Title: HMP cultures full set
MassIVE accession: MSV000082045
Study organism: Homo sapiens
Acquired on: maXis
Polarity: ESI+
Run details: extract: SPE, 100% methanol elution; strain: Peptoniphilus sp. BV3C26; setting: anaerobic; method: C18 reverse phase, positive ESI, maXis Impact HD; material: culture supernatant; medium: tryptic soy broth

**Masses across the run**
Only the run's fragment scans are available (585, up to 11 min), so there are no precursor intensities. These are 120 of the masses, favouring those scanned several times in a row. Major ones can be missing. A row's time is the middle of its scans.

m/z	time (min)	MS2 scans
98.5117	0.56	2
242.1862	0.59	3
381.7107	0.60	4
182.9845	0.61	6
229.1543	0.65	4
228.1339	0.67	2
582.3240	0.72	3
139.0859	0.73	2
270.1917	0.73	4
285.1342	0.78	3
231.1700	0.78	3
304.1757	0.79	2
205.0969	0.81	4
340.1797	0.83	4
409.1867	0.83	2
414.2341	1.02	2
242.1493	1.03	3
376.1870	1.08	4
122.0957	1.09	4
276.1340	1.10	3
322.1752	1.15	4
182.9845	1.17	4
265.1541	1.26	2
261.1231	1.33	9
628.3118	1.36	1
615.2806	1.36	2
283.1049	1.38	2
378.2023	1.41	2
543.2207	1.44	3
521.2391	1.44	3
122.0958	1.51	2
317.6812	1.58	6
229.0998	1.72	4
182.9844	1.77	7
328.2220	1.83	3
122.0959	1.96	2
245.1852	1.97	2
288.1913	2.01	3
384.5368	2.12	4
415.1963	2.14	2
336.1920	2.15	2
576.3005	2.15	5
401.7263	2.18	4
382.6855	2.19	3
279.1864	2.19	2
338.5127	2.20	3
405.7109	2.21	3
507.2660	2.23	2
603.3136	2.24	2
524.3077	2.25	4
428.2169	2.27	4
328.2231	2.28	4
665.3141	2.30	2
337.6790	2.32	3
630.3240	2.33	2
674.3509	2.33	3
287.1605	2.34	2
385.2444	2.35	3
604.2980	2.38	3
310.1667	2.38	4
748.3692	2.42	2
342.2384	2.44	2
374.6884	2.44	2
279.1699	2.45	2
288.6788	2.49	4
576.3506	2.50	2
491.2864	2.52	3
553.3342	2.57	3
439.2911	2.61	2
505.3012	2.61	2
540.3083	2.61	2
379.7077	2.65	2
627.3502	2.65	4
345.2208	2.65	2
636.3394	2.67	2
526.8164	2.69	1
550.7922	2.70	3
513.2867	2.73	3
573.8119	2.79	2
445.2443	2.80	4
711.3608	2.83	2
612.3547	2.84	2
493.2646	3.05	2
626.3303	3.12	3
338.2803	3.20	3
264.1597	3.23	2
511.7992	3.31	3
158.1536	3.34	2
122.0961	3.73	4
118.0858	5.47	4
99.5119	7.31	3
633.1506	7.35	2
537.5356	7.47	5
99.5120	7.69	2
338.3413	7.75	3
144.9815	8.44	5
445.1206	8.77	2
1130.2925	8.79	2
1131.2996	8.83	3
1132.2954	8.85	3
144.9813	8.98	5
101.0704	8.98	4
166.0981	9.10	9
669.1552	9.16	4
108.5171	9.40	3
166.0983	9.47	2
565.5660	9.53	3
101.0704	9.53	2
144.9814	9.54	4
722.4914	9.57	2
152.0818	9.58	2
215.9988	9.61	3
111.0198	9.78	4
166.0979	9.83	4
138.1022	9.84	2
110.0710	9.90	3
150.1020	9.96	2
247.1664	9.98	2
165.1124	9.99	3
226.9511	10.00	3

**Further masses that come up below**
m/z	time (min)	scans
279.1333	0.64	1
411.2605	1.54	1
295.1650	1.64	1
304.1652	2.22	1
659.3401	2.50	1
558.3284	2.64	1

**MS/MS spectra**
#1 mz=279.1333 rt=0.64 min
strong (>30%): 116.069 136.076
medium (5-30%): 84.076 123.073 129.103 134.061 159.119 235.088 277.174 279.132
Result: [M+H]+ of C14H18N2O4; a weak lead is tyrosyl-proline, NC(Cc1ccc(O)cc1)C(=O)N1CCCC1C(=O)O or something close to it.

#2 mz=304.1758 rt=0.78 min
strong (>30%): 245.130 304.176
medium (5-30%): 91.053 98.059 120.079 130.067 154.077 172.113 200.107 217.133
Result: Likely N=C(N)NCCCC1NC(=O)C(Cc2ccccc2)NC1=O or a close isomer (C15H21N5O2, [M+H]+). Likely class: Carboxylic acids and derivatives.
Fragment ions:
304.176 = precursor
245.130 = C14H17N2O2+ (loss of CH5N3)
217.133 = C13H17N2O+ (loss of C2H5N3O)
200.107 = C13H14NO+ (loss of C2H8N4O)
172.113 = C12H14N+ (loss of C3H8N4O2)
154.077 = C12H10+•
120.079 = C8H10N+ (loss of C7H12N4O2)
98.059 = C5H8NO+
91.053 = C7H7+

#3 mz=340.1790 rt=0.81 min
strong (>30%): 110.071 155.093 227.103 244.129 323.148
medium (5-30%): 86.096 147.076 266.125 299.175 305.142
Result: Tentatively Alogliptin, Cn1c(=O)cc(N2CCCC(N)C2)n(Cc2ccccc2C#N)c1=O (C18H21N5O2, [M+H]+). This scan alone may not settle the call.
Chance of each structure for C18H21N5O2 [M+H]+:
0.51 Alogliptin, Cn1c(=O)cc(N2CCCC(N)C2)n(Cc2ccccc2C#N)c1=O
0.49 other
Fragment ions:
323.148 = C18H19N4O2+ (loss of NH3)
299.175 = C16H21N5O+•
227.103 = C13H13N3O+•
155.093 = C6H11N4O+ (loss of C12H11NO)
110.071 = C5H8N3+
86.096 = C5H12N+

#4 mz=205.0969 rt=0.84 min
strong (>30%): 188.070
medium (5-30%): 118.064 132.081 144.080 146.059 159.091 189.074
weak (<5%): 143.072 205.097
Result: [M+H]+ of Tryptophan (C11H12N2O2); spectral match. NC(Cc1c[nH]c2ccccc12)C(=O)O The isomer O=C(O)CNCc1c[nH]c2ccccc12 fits about as well.
Fragment ions:
205.097 = precursor
188.070 = C11H10NO2+ (loss of NH3)
159.091 = C10H11N2+ (loss of CH2O2)
146.059 = C9H8NO+ (loss of C2H5NO)
144.080 = C10H10N+ (loss of CH3NO2)
132.081 = C9H10N+ (loss of C2H3NO2)
118.064 = C8H8N+ (loss of C3H5NO2)

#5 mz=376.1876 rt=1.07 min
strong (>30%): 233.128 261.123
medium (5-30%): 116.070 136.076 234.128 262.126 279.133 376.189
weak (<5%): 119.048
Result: Likely Pro-Tyr-Pro, O=C(NC(Cc1ccc(O)cc1)C(=O)N1CCCC1C(=O)O)C1CCCN1 or a close isomer (C19H25N3O5, [M+H]+).
Fragment ions:
376.189 = precursor
279.133 = C14H19N2O4+ (loss of C5H7NO)
261.123 = C14H17N2O3+ (loss of C5H9NO2)
233.128 = C13H17N2O2+ (loss of C6H9NO3)
136.076 = C8H10NO+
119.048 = C8H7O+
116.070 = C5H10NO2+

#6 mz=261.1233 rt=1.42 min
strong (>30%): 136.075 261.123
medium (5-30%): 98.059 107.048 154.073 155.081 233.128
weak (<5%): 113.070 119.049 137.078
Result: Formula C14H16N2O3, ion [M+H]+. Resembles cyclo(tyrosyl-prolyl) (O=C1C(Cc2ccc(O)cc2)N=C(O)C2CCCN12) but not peak for peak; possibly an isomer. (Organic acids and derivatives > Carboxylic acids and derivatives).
Fragment ions:
261.123 = precursor
233.128 = C13H17N2O2+ (loss of CO)
155.081 = C7H11N2O2+ (loss of C7H6O)
154.073 = C7H10N2O2+•
136.075 = C8H10NO+ (loss of C6H7NO2)
119.049 = C8H7O+ (loss of C6H10N2O2)
113.070 = C5H9N2O+ (loss of C9H8O2)
107.048 = C7H7O+ (loss of C7H10N2O2)
98.059 = C5H8NO+ (loss of C9H9NO2)

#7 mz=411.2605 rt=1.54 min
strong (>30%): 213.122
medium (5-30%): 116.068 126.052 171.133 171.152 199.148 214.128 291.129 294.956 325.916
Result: Likely CC(C)C(N)C(=O)NC(C(=O)N1CCCC1C(=O)N1CCCC1C(=O)O)C(C)C or a close isomer (C20H34N4O5, [M+H]+). Likely class: Polypeptides.
Fragment ions:
213.122 = C10H17N2O3+ (loss of C10H18N2O2)
199.148 = C15H19+

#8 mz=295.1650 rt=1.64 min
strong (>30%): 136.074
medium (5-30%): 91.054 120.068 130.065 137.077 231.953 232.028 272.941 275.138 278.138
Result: [M+H]+ of C15H22N2O4; a weak lead is H-Tyr-Leu-OH, CC(C)CC(NC(=O)C(N)Cc1ccc(O)cc1)C(=O)O or something close to it. Likely class: Carboxylic acids and derivatives.
Chance of each structure for C15H22N2O4 [M+H]+:
0.19 H-Tyr-Leu-OH, CC(C)CC(NC(=O)C(N)Cc1ccc(O)cc1)C(=O)O
0.06 CCCCC(NC(=O)C(N)Cc1ccc(O)cc1)C(=O)O
0.04 H-Tyr-Ile-OH, CCC(C)C(NC(=O)C(N)Cc1ccc(O)cc1)C(=O)O
0.71 other
Fragment ions:
278.138 = C15H20NO4+ (loss of NH3)
136.074 = C8H10NO+ (loss of C7H13NO3)
130.065 = C9H8N+ (loss of C6H15NO4)
120.068 = C7H8N2+•
91.054 = C7H7+

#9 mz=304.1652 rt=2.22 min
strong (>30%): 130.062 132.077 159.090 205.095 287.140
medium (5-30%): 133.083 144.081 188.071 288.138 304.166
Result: [M+H]+ of C16H21N3O3; a weak lead is tryptophylvaline, CC(C)C(NC(=O)C(N)Cc1c[nH]c2ccccc12)C(=O)O or something close to it. Likely class: Carboxylic acids and derivatives.
Fragment ions:
304.166 = precursor
287.140 = C16H19N2O3+ (loss of NH3)
188.071 = C11H10NO2+ (loss of C5H12N2O)
144.081 = C10H10N+ (loss of C6H12N2O3)

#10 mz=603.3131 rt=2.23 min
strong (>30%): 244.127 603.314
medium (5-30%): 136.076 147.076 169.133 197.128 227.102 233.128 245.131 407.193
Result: Likely CC(C)C(N)C(=O)N1CCCC1C(=O)NC(Cc1ccc(O)cc1)C(=O)N1CCCC1C(=O)NC(CCC(N)=O)C(=O)O or a close isomer (C29H42N6O8, [M+H]+). Likely class: Polypeptides.
Fragment ions:
603.314 = precursor
244.127 = C10H18N3O4+
233.128 = C13H17N2O2+
197.128 = C10H17N2O2+
169.133 = C9H17N2O+
147.076 = C5H11N2O3+
136.076 = C8H10NO+

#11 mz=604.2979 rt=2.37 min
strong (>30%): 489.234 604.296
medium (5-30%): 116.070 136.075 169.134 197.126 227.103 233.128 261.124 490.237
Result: Likely beta-casochemotide-1, CC(C)C(NC(=O)C1CCCN1C(=O)C(N)Cc1ccc(O)cc1)C(=O)NC(CCC(=O)O)C(=O)N1CCCC1C(=O)O or a close isomer (C29H41N5O9, [M+H]+). Likely class: Polypeptides.
Fragment ions:
604.296 = precursor
489.234 = C24H33N4O7+ (loss of C5H9NO2)
261.124 = C14H17N2O3+
233.128 = C13H17N2O2+
227.103 = C10H15N2O4+
197.126 = C8H15N5O+•
169.134 = C9H17N2O+
136.075 = C8H10NO+
116.070 = C5H10NO2+

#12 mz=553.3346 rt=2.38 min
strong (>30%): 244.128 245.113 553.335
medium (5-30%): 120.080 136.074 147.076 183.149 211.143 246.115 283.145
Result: [M+H]+ of C26H44N6O7; a weak lead is CC(C)CC(N)C(=O)N1CCCC1C(=O)NC(C(=O)N1CCCC1C(=O)NC(CCC(N)=O)C(=O)O)C(C)C or something close to it.
Fragment ions:
553.335 = precursor
283.145 = C17H19N2O2+
244.128 = C10H18N3O4+
211.143 = C11H19N2O2+
183.149 = C10H19N2O+
147.076 = C5H11N2O3+
136.074 = C8H10NO+
120.080 = C8H10N+

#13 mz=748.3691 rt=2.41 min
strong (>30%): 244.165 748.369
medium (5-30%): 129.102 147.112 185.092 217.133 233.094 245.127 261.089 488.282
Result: Likely CSCCC(NC(=O)C(N)CCC(=O)O)C(=O)N1CCCC1C(=O)NC(Cc1ccccc1)C(=O)N1CCCC1C(=O)NC(CCCCN)C(=O)O or a close isomer (C35H53N7O9S, [M+H]+). Likely class: Polypeptides.
Fragment ions:
748.369 = precursor
245.127 = C14H17N2O2+
244.165 = C11H22N3O3+
217.133 = C13H17N2O+
185.092 = C8H13N2O3+
147.112 = C6H15N2O2+
129.102 = C6H13N2O+

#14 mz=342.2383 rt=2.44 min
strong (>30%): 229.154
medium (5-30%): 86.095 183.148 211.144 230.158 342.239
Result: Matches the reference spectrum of diprotin A. Formula C17H31N3O4, ion [M+H]+, structure CCC(C)C(N)C(=O)N1CCCC1C(=O)NC(C(=O)O)C(C)CC. Isomers are not excluded. Belongs to Organic acids and derivatives / Carboxylic acids and derivatives.
Fragment ions:
342.239 = precursor
229.154 = C11H21N2O3+ (loss of C6H11NO)
211.144 = C11H19N2O2+ (loss of C6H13NO2)
183.148 = C10H19N2O+ (loss of C7H13NO3)
86.095 = C5H12N+

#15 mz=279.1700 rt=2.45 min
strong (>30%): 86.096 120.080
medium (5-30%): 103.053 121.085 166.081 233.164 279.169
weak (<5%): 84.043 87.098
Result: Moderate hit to H-Leu-Phe-OH, CC(C)CC(N)C(=O)NC(Cc1ccccc1)C(=O)O; C15H22N2O3 as [M+H]+. The formula is firmer than the structure. The isomer H-Phe-Leu-OH (CC(C)CC(NC(=O)C(N)Cc1ccccc1)C(=O)O) fits about as well. Class: Organic acids and derivatives > Carboxylic acids and derivatives.
Fragment ions:
279.169 = precursor
120.080 = C8H10N+ (loss of C7H13NO3)
103.053 = C8H7+ (loss of C7H16N2O3)
86.096 = C5H12N+ (loss of C10H11NO3)

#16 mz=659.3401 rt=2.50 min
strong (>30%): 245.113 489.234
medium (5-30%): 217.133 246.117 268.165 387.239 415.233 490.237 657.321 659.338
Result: Likely CC(NC(=O)C(N)C(C)C)C(=O)N1CCCC1C(=O)NC(Cc1ccccc1)C(=O)N1CCCC1C(=O)NC(CCC(=O)O)C(=O)O or a close isomer (C32H46N6O9, [M+H]+). Likely class: Carboxylic acids and derivatives.
Fragment ions:
659.338 = precursor
268.165 = C13H22N3O3+
217.133 = C13H17N2O+

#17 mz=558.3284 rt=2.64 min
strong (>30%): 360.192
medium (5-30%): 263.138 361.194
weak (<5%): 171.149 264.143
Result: Likely CC(C)C(N)C(=O)NC(C(=O)N1CCCC1C(=O)N1CCCC1C(=O)NC(Cc1ccccc1)C(=O)O)C(C)C or a close isomer (C29H43N5O6, [M+H]+). Likely class: Polypeptides.
Fragment ions:
360.192 = C19H26N3O4+ (loss of C10H18N2O2)
263.138 = C14H19N2O3+
171.149 = C9H19N2O+

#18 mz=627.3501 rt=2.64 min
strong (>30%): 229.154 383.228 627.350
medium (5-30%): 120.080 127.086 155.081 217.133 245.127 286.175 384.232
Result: Likely Isoleucine, L-prolyl-phenylalanyl-prolylglycyl-prolyl-, CCC(C)C(NC(=O)C1CCCN1C(=O)CNC(=O)C1CCCN1C(=O)C(Cc1ccccc1)NC(=O)C1CCCN1)C(=O)O or a close isomer (C32H46N6O7, [M+H]+).
Fragment ions:
627.350 = precursor
383.228 = C18H31N4O5+
286.175 = C13H24N3O4+
245.127 = C14H17N2O2+
229.154 = C11H21N2O3+
217.133 = C13H17N2O+
155.081 = C7H11N2O2+
127.086 = C6H11N2O+
120.080 = C8H10N+

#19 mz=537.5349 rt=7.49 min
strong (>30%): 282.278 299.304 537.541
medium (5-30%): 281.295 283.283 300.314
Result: [M+H]+ of C34H68N2O2; a weak lead is N-[2-(hexadecanoylamino)ethyl]hexadecanamide, CCCCCCCCCCCCCCCC(=O)NCCNC(=O)CCCCCCCCCCCCCCC or something close to it. Likely class: Fatty Acyls.
Fragment ions:
299.304 = C18H39N2O+
282.278 = C18H36NO+
281.295 = C18H37N2+

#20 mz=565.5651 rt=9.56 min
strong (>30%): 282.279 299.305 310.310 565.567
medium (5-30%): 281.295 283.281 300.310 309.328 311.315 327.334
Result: Likely N-[2-(hexadecanoylamino)ethyl]octadecanamide, CCCCCCCCCCCCCCCCCC(=O)NCCNC(=O)CCCCCCCCCCCCCCC or a close isomer (C36H72N2O2, [M+H]+). Likely class: Fatty Acyls.
Fragment ions:
565.567 = precursor
327.334 = C20H43N2O+
310.310 = C20H40NO+
309.328 = C20H41N2+
299.305 = C18H39N2O+
282.279 = C18H36NO+
281.295 = C18H37N2+

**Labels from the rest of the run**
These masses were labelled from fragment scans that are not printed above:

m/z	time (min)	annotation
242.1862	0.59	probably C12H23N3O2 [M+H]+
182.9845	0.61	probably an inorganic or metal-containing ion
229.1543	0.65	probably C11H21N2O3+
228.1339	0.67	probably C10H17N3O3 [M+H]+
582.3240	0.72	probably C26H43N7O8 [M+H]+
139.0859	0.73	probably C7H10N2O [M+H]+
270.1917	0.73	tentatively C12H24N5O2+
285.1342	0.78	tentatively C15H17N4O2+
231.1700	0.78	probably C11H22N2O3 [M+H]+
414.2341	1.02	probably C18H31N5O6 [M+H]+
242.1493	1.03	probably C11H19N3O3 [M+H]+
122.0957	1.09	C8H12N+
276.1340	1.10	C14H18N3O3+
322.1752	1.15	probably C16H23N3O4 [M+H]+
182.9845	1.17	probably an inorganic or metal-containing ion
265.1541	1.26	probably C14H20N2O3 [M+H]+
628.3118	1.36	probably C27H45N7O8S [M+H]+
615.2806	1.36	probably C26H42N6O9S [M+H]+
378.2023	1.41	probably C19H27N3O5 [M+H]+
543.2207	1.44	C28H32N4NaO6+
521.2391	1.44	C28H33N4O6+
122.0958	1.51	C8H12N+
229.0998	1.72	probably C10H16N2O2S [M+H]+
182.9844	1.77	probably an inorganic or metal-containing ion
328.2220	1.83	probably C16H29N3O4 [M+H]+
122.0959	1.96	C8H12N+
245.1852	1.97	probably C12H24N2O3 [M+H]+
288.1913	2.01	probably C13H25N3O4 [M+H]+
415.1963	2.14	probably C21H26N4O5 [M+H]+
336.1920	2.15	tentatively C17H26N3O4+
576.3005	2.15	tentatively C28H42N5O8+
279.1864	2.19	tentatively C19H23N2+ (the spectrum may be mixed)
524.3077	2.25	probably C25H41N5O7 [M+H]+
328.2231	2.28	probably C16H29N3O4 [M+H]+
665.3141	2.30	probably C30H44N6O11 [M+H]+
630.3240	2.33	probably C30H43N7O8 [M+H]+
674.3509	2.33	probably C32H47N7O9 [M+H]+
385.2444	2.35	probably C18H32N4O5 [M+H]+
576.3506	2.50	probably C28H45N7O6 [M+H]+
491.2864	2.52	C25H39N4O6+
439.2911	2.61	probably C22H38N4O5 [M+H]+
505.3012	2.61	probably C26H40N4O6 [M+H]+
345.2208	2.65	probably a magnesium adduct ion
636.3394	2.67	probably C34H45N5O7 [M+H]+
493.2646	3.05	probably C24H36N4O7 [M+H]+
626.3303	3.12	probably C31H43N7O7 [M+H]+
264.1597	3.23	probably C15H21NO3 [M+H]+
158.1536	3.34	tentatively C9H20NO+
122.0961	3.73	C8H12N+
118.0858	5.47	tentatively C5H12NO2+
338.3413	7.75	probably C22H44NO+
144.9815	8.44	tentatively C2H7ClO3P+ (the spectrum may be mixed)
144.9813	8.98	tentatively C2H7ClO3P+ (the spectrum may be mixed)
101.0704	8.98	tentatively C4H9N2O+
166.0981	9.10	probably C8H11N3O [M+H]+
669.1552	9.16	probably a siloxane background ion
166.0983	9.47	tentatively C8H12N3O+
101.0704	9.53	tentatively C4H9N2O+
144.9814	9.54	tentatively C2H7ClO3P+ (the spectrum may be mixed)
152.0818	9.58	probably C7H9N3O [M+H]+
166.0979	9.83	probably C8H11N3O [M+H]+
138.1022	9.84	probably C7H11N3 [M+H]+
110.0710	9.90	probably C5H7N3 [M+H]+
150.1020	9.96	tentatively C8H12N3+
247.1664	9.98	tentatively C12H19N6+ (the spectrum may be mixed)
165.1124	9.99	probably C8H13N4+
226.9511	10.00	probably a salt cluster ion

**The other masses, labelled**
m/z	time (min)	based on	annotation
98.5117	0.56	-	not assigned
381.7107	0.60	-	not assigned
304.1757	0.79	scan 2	likely N=C(N)NCCCC1NC(=O)C(Cc2ccccc2)NC1=O or an isomer, C15H21N5O2 [M+H]+
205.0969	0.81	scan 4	putatively Tryptophan or an isomer, C11H12N2O2 [M+H]+
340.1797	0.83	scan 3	tentatively Alogliptin, C18H21N5O2 [M+H]+
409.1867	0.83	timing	probably [2M+H]+ of the molecule that gives 205.0969 (putatively Tryptophan or an isomer)
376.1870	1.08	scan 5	likely Pro-Tyr-Pro or an isomer, C19H25N3O5 [M+H]+
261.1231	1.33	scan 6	tentatively cyclo(tyrosyl-prolyl) or an isomer, C14H16N2O3 [M+H]+
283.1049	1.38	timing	probably [M+Na]+ of the molecule that gives 261.1231 (tentatively cyclo(tyrosyl-prolyl) or an isomer)
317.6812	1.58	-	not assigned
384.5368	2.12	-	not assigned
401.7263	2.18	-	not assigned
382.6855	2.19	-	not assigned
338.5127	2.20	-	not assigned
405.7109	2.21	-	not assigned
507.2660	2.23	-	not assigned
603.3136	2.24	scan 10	likely CC(C)C(N)C(=O)N1CCCC1C(=O)NC(Cc1ccc(O)cc1)C(=O)N1CCCC1C(=O)NC(CCC(N)=O)C(=O)O or an isomer, C29H42N6O8 [M+H]+
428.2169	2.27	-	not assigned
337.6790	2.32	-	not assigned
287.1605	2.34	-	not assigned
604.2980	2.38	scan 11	likely beta-casochemotide-1 or an isomer, C29H41N5O9 [M+H]+
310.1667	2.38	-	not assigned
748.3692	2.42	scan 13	likely CSCCC(NC(=O)C(N)CCC(=O)O)C(=O)N1CCCC1C(=O)NC(Cc1ccccc1)C(=O)N1CCCC1C(=O)NC(CCCCN)C(=O)O or an isomer, C35H53N7O9S [M+H]+
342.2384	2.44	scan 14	putatively diprotin A or an isomer, C17H31N3O4 [M+H]+
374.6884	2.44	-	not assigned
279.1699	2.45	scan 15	tentatively H-Leu-Phe-OH or an isomer, C15H22N2O3 [M+H]+
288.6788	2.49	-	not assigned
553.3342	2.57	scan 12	tentatively CC(C)CC(N)C(=O)N1CCCC1C(=O)NC(C(=O)N1CCCC1C(=O)NC(CCC(N)=O)C(=O)O)C(C)C or an isomer, C26H44N6O7 [M+H]+
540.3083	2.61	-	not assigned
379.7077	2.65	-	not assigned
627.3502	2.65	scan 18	likely Isoleucine, L-prolyl-phenylalanyl-prolylglycyl-prolyl- or an isomer, C32H46N6O7 [M+H]+
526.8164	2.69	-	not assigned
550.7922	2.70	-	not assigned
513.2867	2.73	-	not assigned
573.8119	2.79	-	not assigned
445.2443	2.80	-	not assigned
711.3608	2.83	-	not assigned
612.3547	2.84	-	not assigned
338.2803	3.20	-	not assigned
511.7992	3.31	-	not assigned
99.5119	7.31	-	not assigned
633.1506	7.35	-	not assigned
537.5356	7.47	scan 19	tentatively N-[2-(hexadecanoylamino)ethyl]hexadecanamide or an isomer, C34H68N2O2 [M+H]+, usually a lab contaminant
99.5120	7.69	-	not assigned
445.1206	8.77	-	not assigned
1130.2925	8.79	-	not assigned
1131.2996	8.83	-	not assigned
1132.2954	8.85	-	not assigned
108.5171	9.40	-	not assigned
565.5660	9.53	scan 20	likely N-[2-(hexadecanoylamino)ethyl]octadecanamide or an isomer, C36H72N2O2 [M+H]+, usually a lab contaminant
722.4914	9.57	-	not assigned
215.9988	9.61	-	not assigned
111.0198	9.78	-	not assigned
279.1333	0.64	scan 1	tentatively tyrosyl-proline or an isomer, C14H18N2O4 [M+H]+
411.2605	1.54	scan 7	likely CC(C)C(N)C(=O)NC(C(=O)N1CCCC1C(=O)N1CCCC1C(=O)O)C(C)C or an isomer, C20H34N4O5 [M+H]+
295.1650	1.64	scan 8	tentatively H-Tyr-Leu-OH or an isomer, C15H22N2O4 [M+H]+
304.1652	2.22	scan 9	tentatively tryptophylvaline or an isomer, C16H21N3O3 [M+H]+
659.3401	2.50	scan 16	likely CC(NC(=O)C(N)C(C)C)C(=O)N1CCCC1C(=O)NC(Cc1ccccc1)C(=O)N1CCCC1C(=O)NC(CCC(=O)O)C(=O)O or an isomer, C32H46N6O9 [M+H]+
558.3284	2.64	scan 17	likely CC(C)C(N)C(=O)NC(C(=O)N1CCCC1C(=O)N1CCCC1C(=O)NC(Cc1ccccc1)C(=O)O)C(C)C or an isomer, C29H43N5O6 [M+H]+

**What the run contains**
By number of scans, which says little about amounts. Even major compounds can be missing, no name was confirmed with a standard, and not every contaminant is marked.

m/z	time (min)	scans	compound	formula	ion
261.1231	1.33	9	tentatively cyclo(tyrosyl-prolyl) or an isomer	C14H16N2O3	[M+H]+
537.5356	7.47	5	tentatively N-[2-(hexadecanoylamino)ethyl]hexadecanamide or an isomer, usually a lab contaminant	C34H68N2O2	[M+H]+
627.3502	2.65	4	likely Isoleucine, L-prolyl-phenylalanyl-prolylglycyl-prolyl- or an isomer	C32H46N6O7	[M+H]+
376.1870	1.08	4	likely Pro-Tyr-Pro or an isomer	C19H25N3O5	[M+H]+
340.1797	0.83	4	tentatively Alogliptin	C18H21N5O2	[M+H]+
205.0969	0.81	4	putatively Tryptophan or an isomer	C11H12N2O2	[M+H]+
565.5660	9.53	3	likely N-[2-(hexadecanoylamino)ethyl]octadecanamide or an isomer, usually a lab contaminant	C36H72N2O2	[M+H]+
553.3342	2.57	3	tentatively CC(C)CC(N)C(=O)N1CCCC1C(=O)NC(C(=O)N1CCCC1C(=O)NC(CCC(N)=O)C(=O)O)C(C)C or an isomer	C26H44N6O7	[M+H]+
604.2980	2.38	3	likely beta-casochemotide-1 or an isomer	C29H41N5O9	[M+H]+
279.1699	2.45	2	tentatively H-Leu-Phe-OH or an isomer	C15H22N2O3	[M+H]+
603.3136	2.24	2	likely CC(C)C(N)C(=O)N1CCCC1C(=O)NC(Cc1ccc(O)cc1)C(=O)N1CCCC1C(=O)NC(CCC(N)=O)C(=O)O or an isomer	C29H42N6O8	[M+H]+
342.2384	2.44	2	putatively diprotin A or an isomer	C17H31N3O4	[M+H]+
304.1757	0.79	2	likely N=C(N)NCCCC1NC(=O)C(Cc2ccccc2)NC1=O or an isomer	C15H21N5O2	[M+H]+
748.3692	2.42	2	likely CSCCC(NC(=O)C(N)CCC(=O)O)C(=O)N1CCCC1C(=O)NC(Cc1ccccc1)C(=O)N1CCCC1C(=O)NC(CCCCN)C(=O)O or an isomer	C35H53N7O9S	[M+H]+
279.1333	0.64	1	tentatively tyrosyl-proline or an isomer	C14H18N2O4	[M+H]+
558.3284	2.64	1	likely CC(C)C(N)C(=O)NC(C(=O)N1CCCC1C(=O)N1CCCC1C(=O)NC(Cc1ccccc1)C(=O)O)C(C)C or an isomer	C29H43N5O6	[M+H]+
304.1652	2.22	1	tentatively tryptophylvaline or an isomer	C16H21N3O3	[M+H]+
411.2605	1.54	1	likely CC(C)C(N)C(=O)NC(C(=O)N1CCCC1C(=O)N1CCCC1C(=O)O)C(C)C or an isomer	C20H34N4O5	[M+H]+
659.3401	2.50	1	likely CC(NC(=O)C(N)C(C)C)C(=O)N1CCCC1C(=O)NC(Cc1ccccc1)C(=O)N1CCCC1C(=O)NC(CCC(=O)O)C(=O)O or an isomer	C32H46N6O9	[M+H]+
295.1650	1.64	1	tentatively H-Tyr-Leu-OH or an isomer	C15H22N2O4	[M+H]+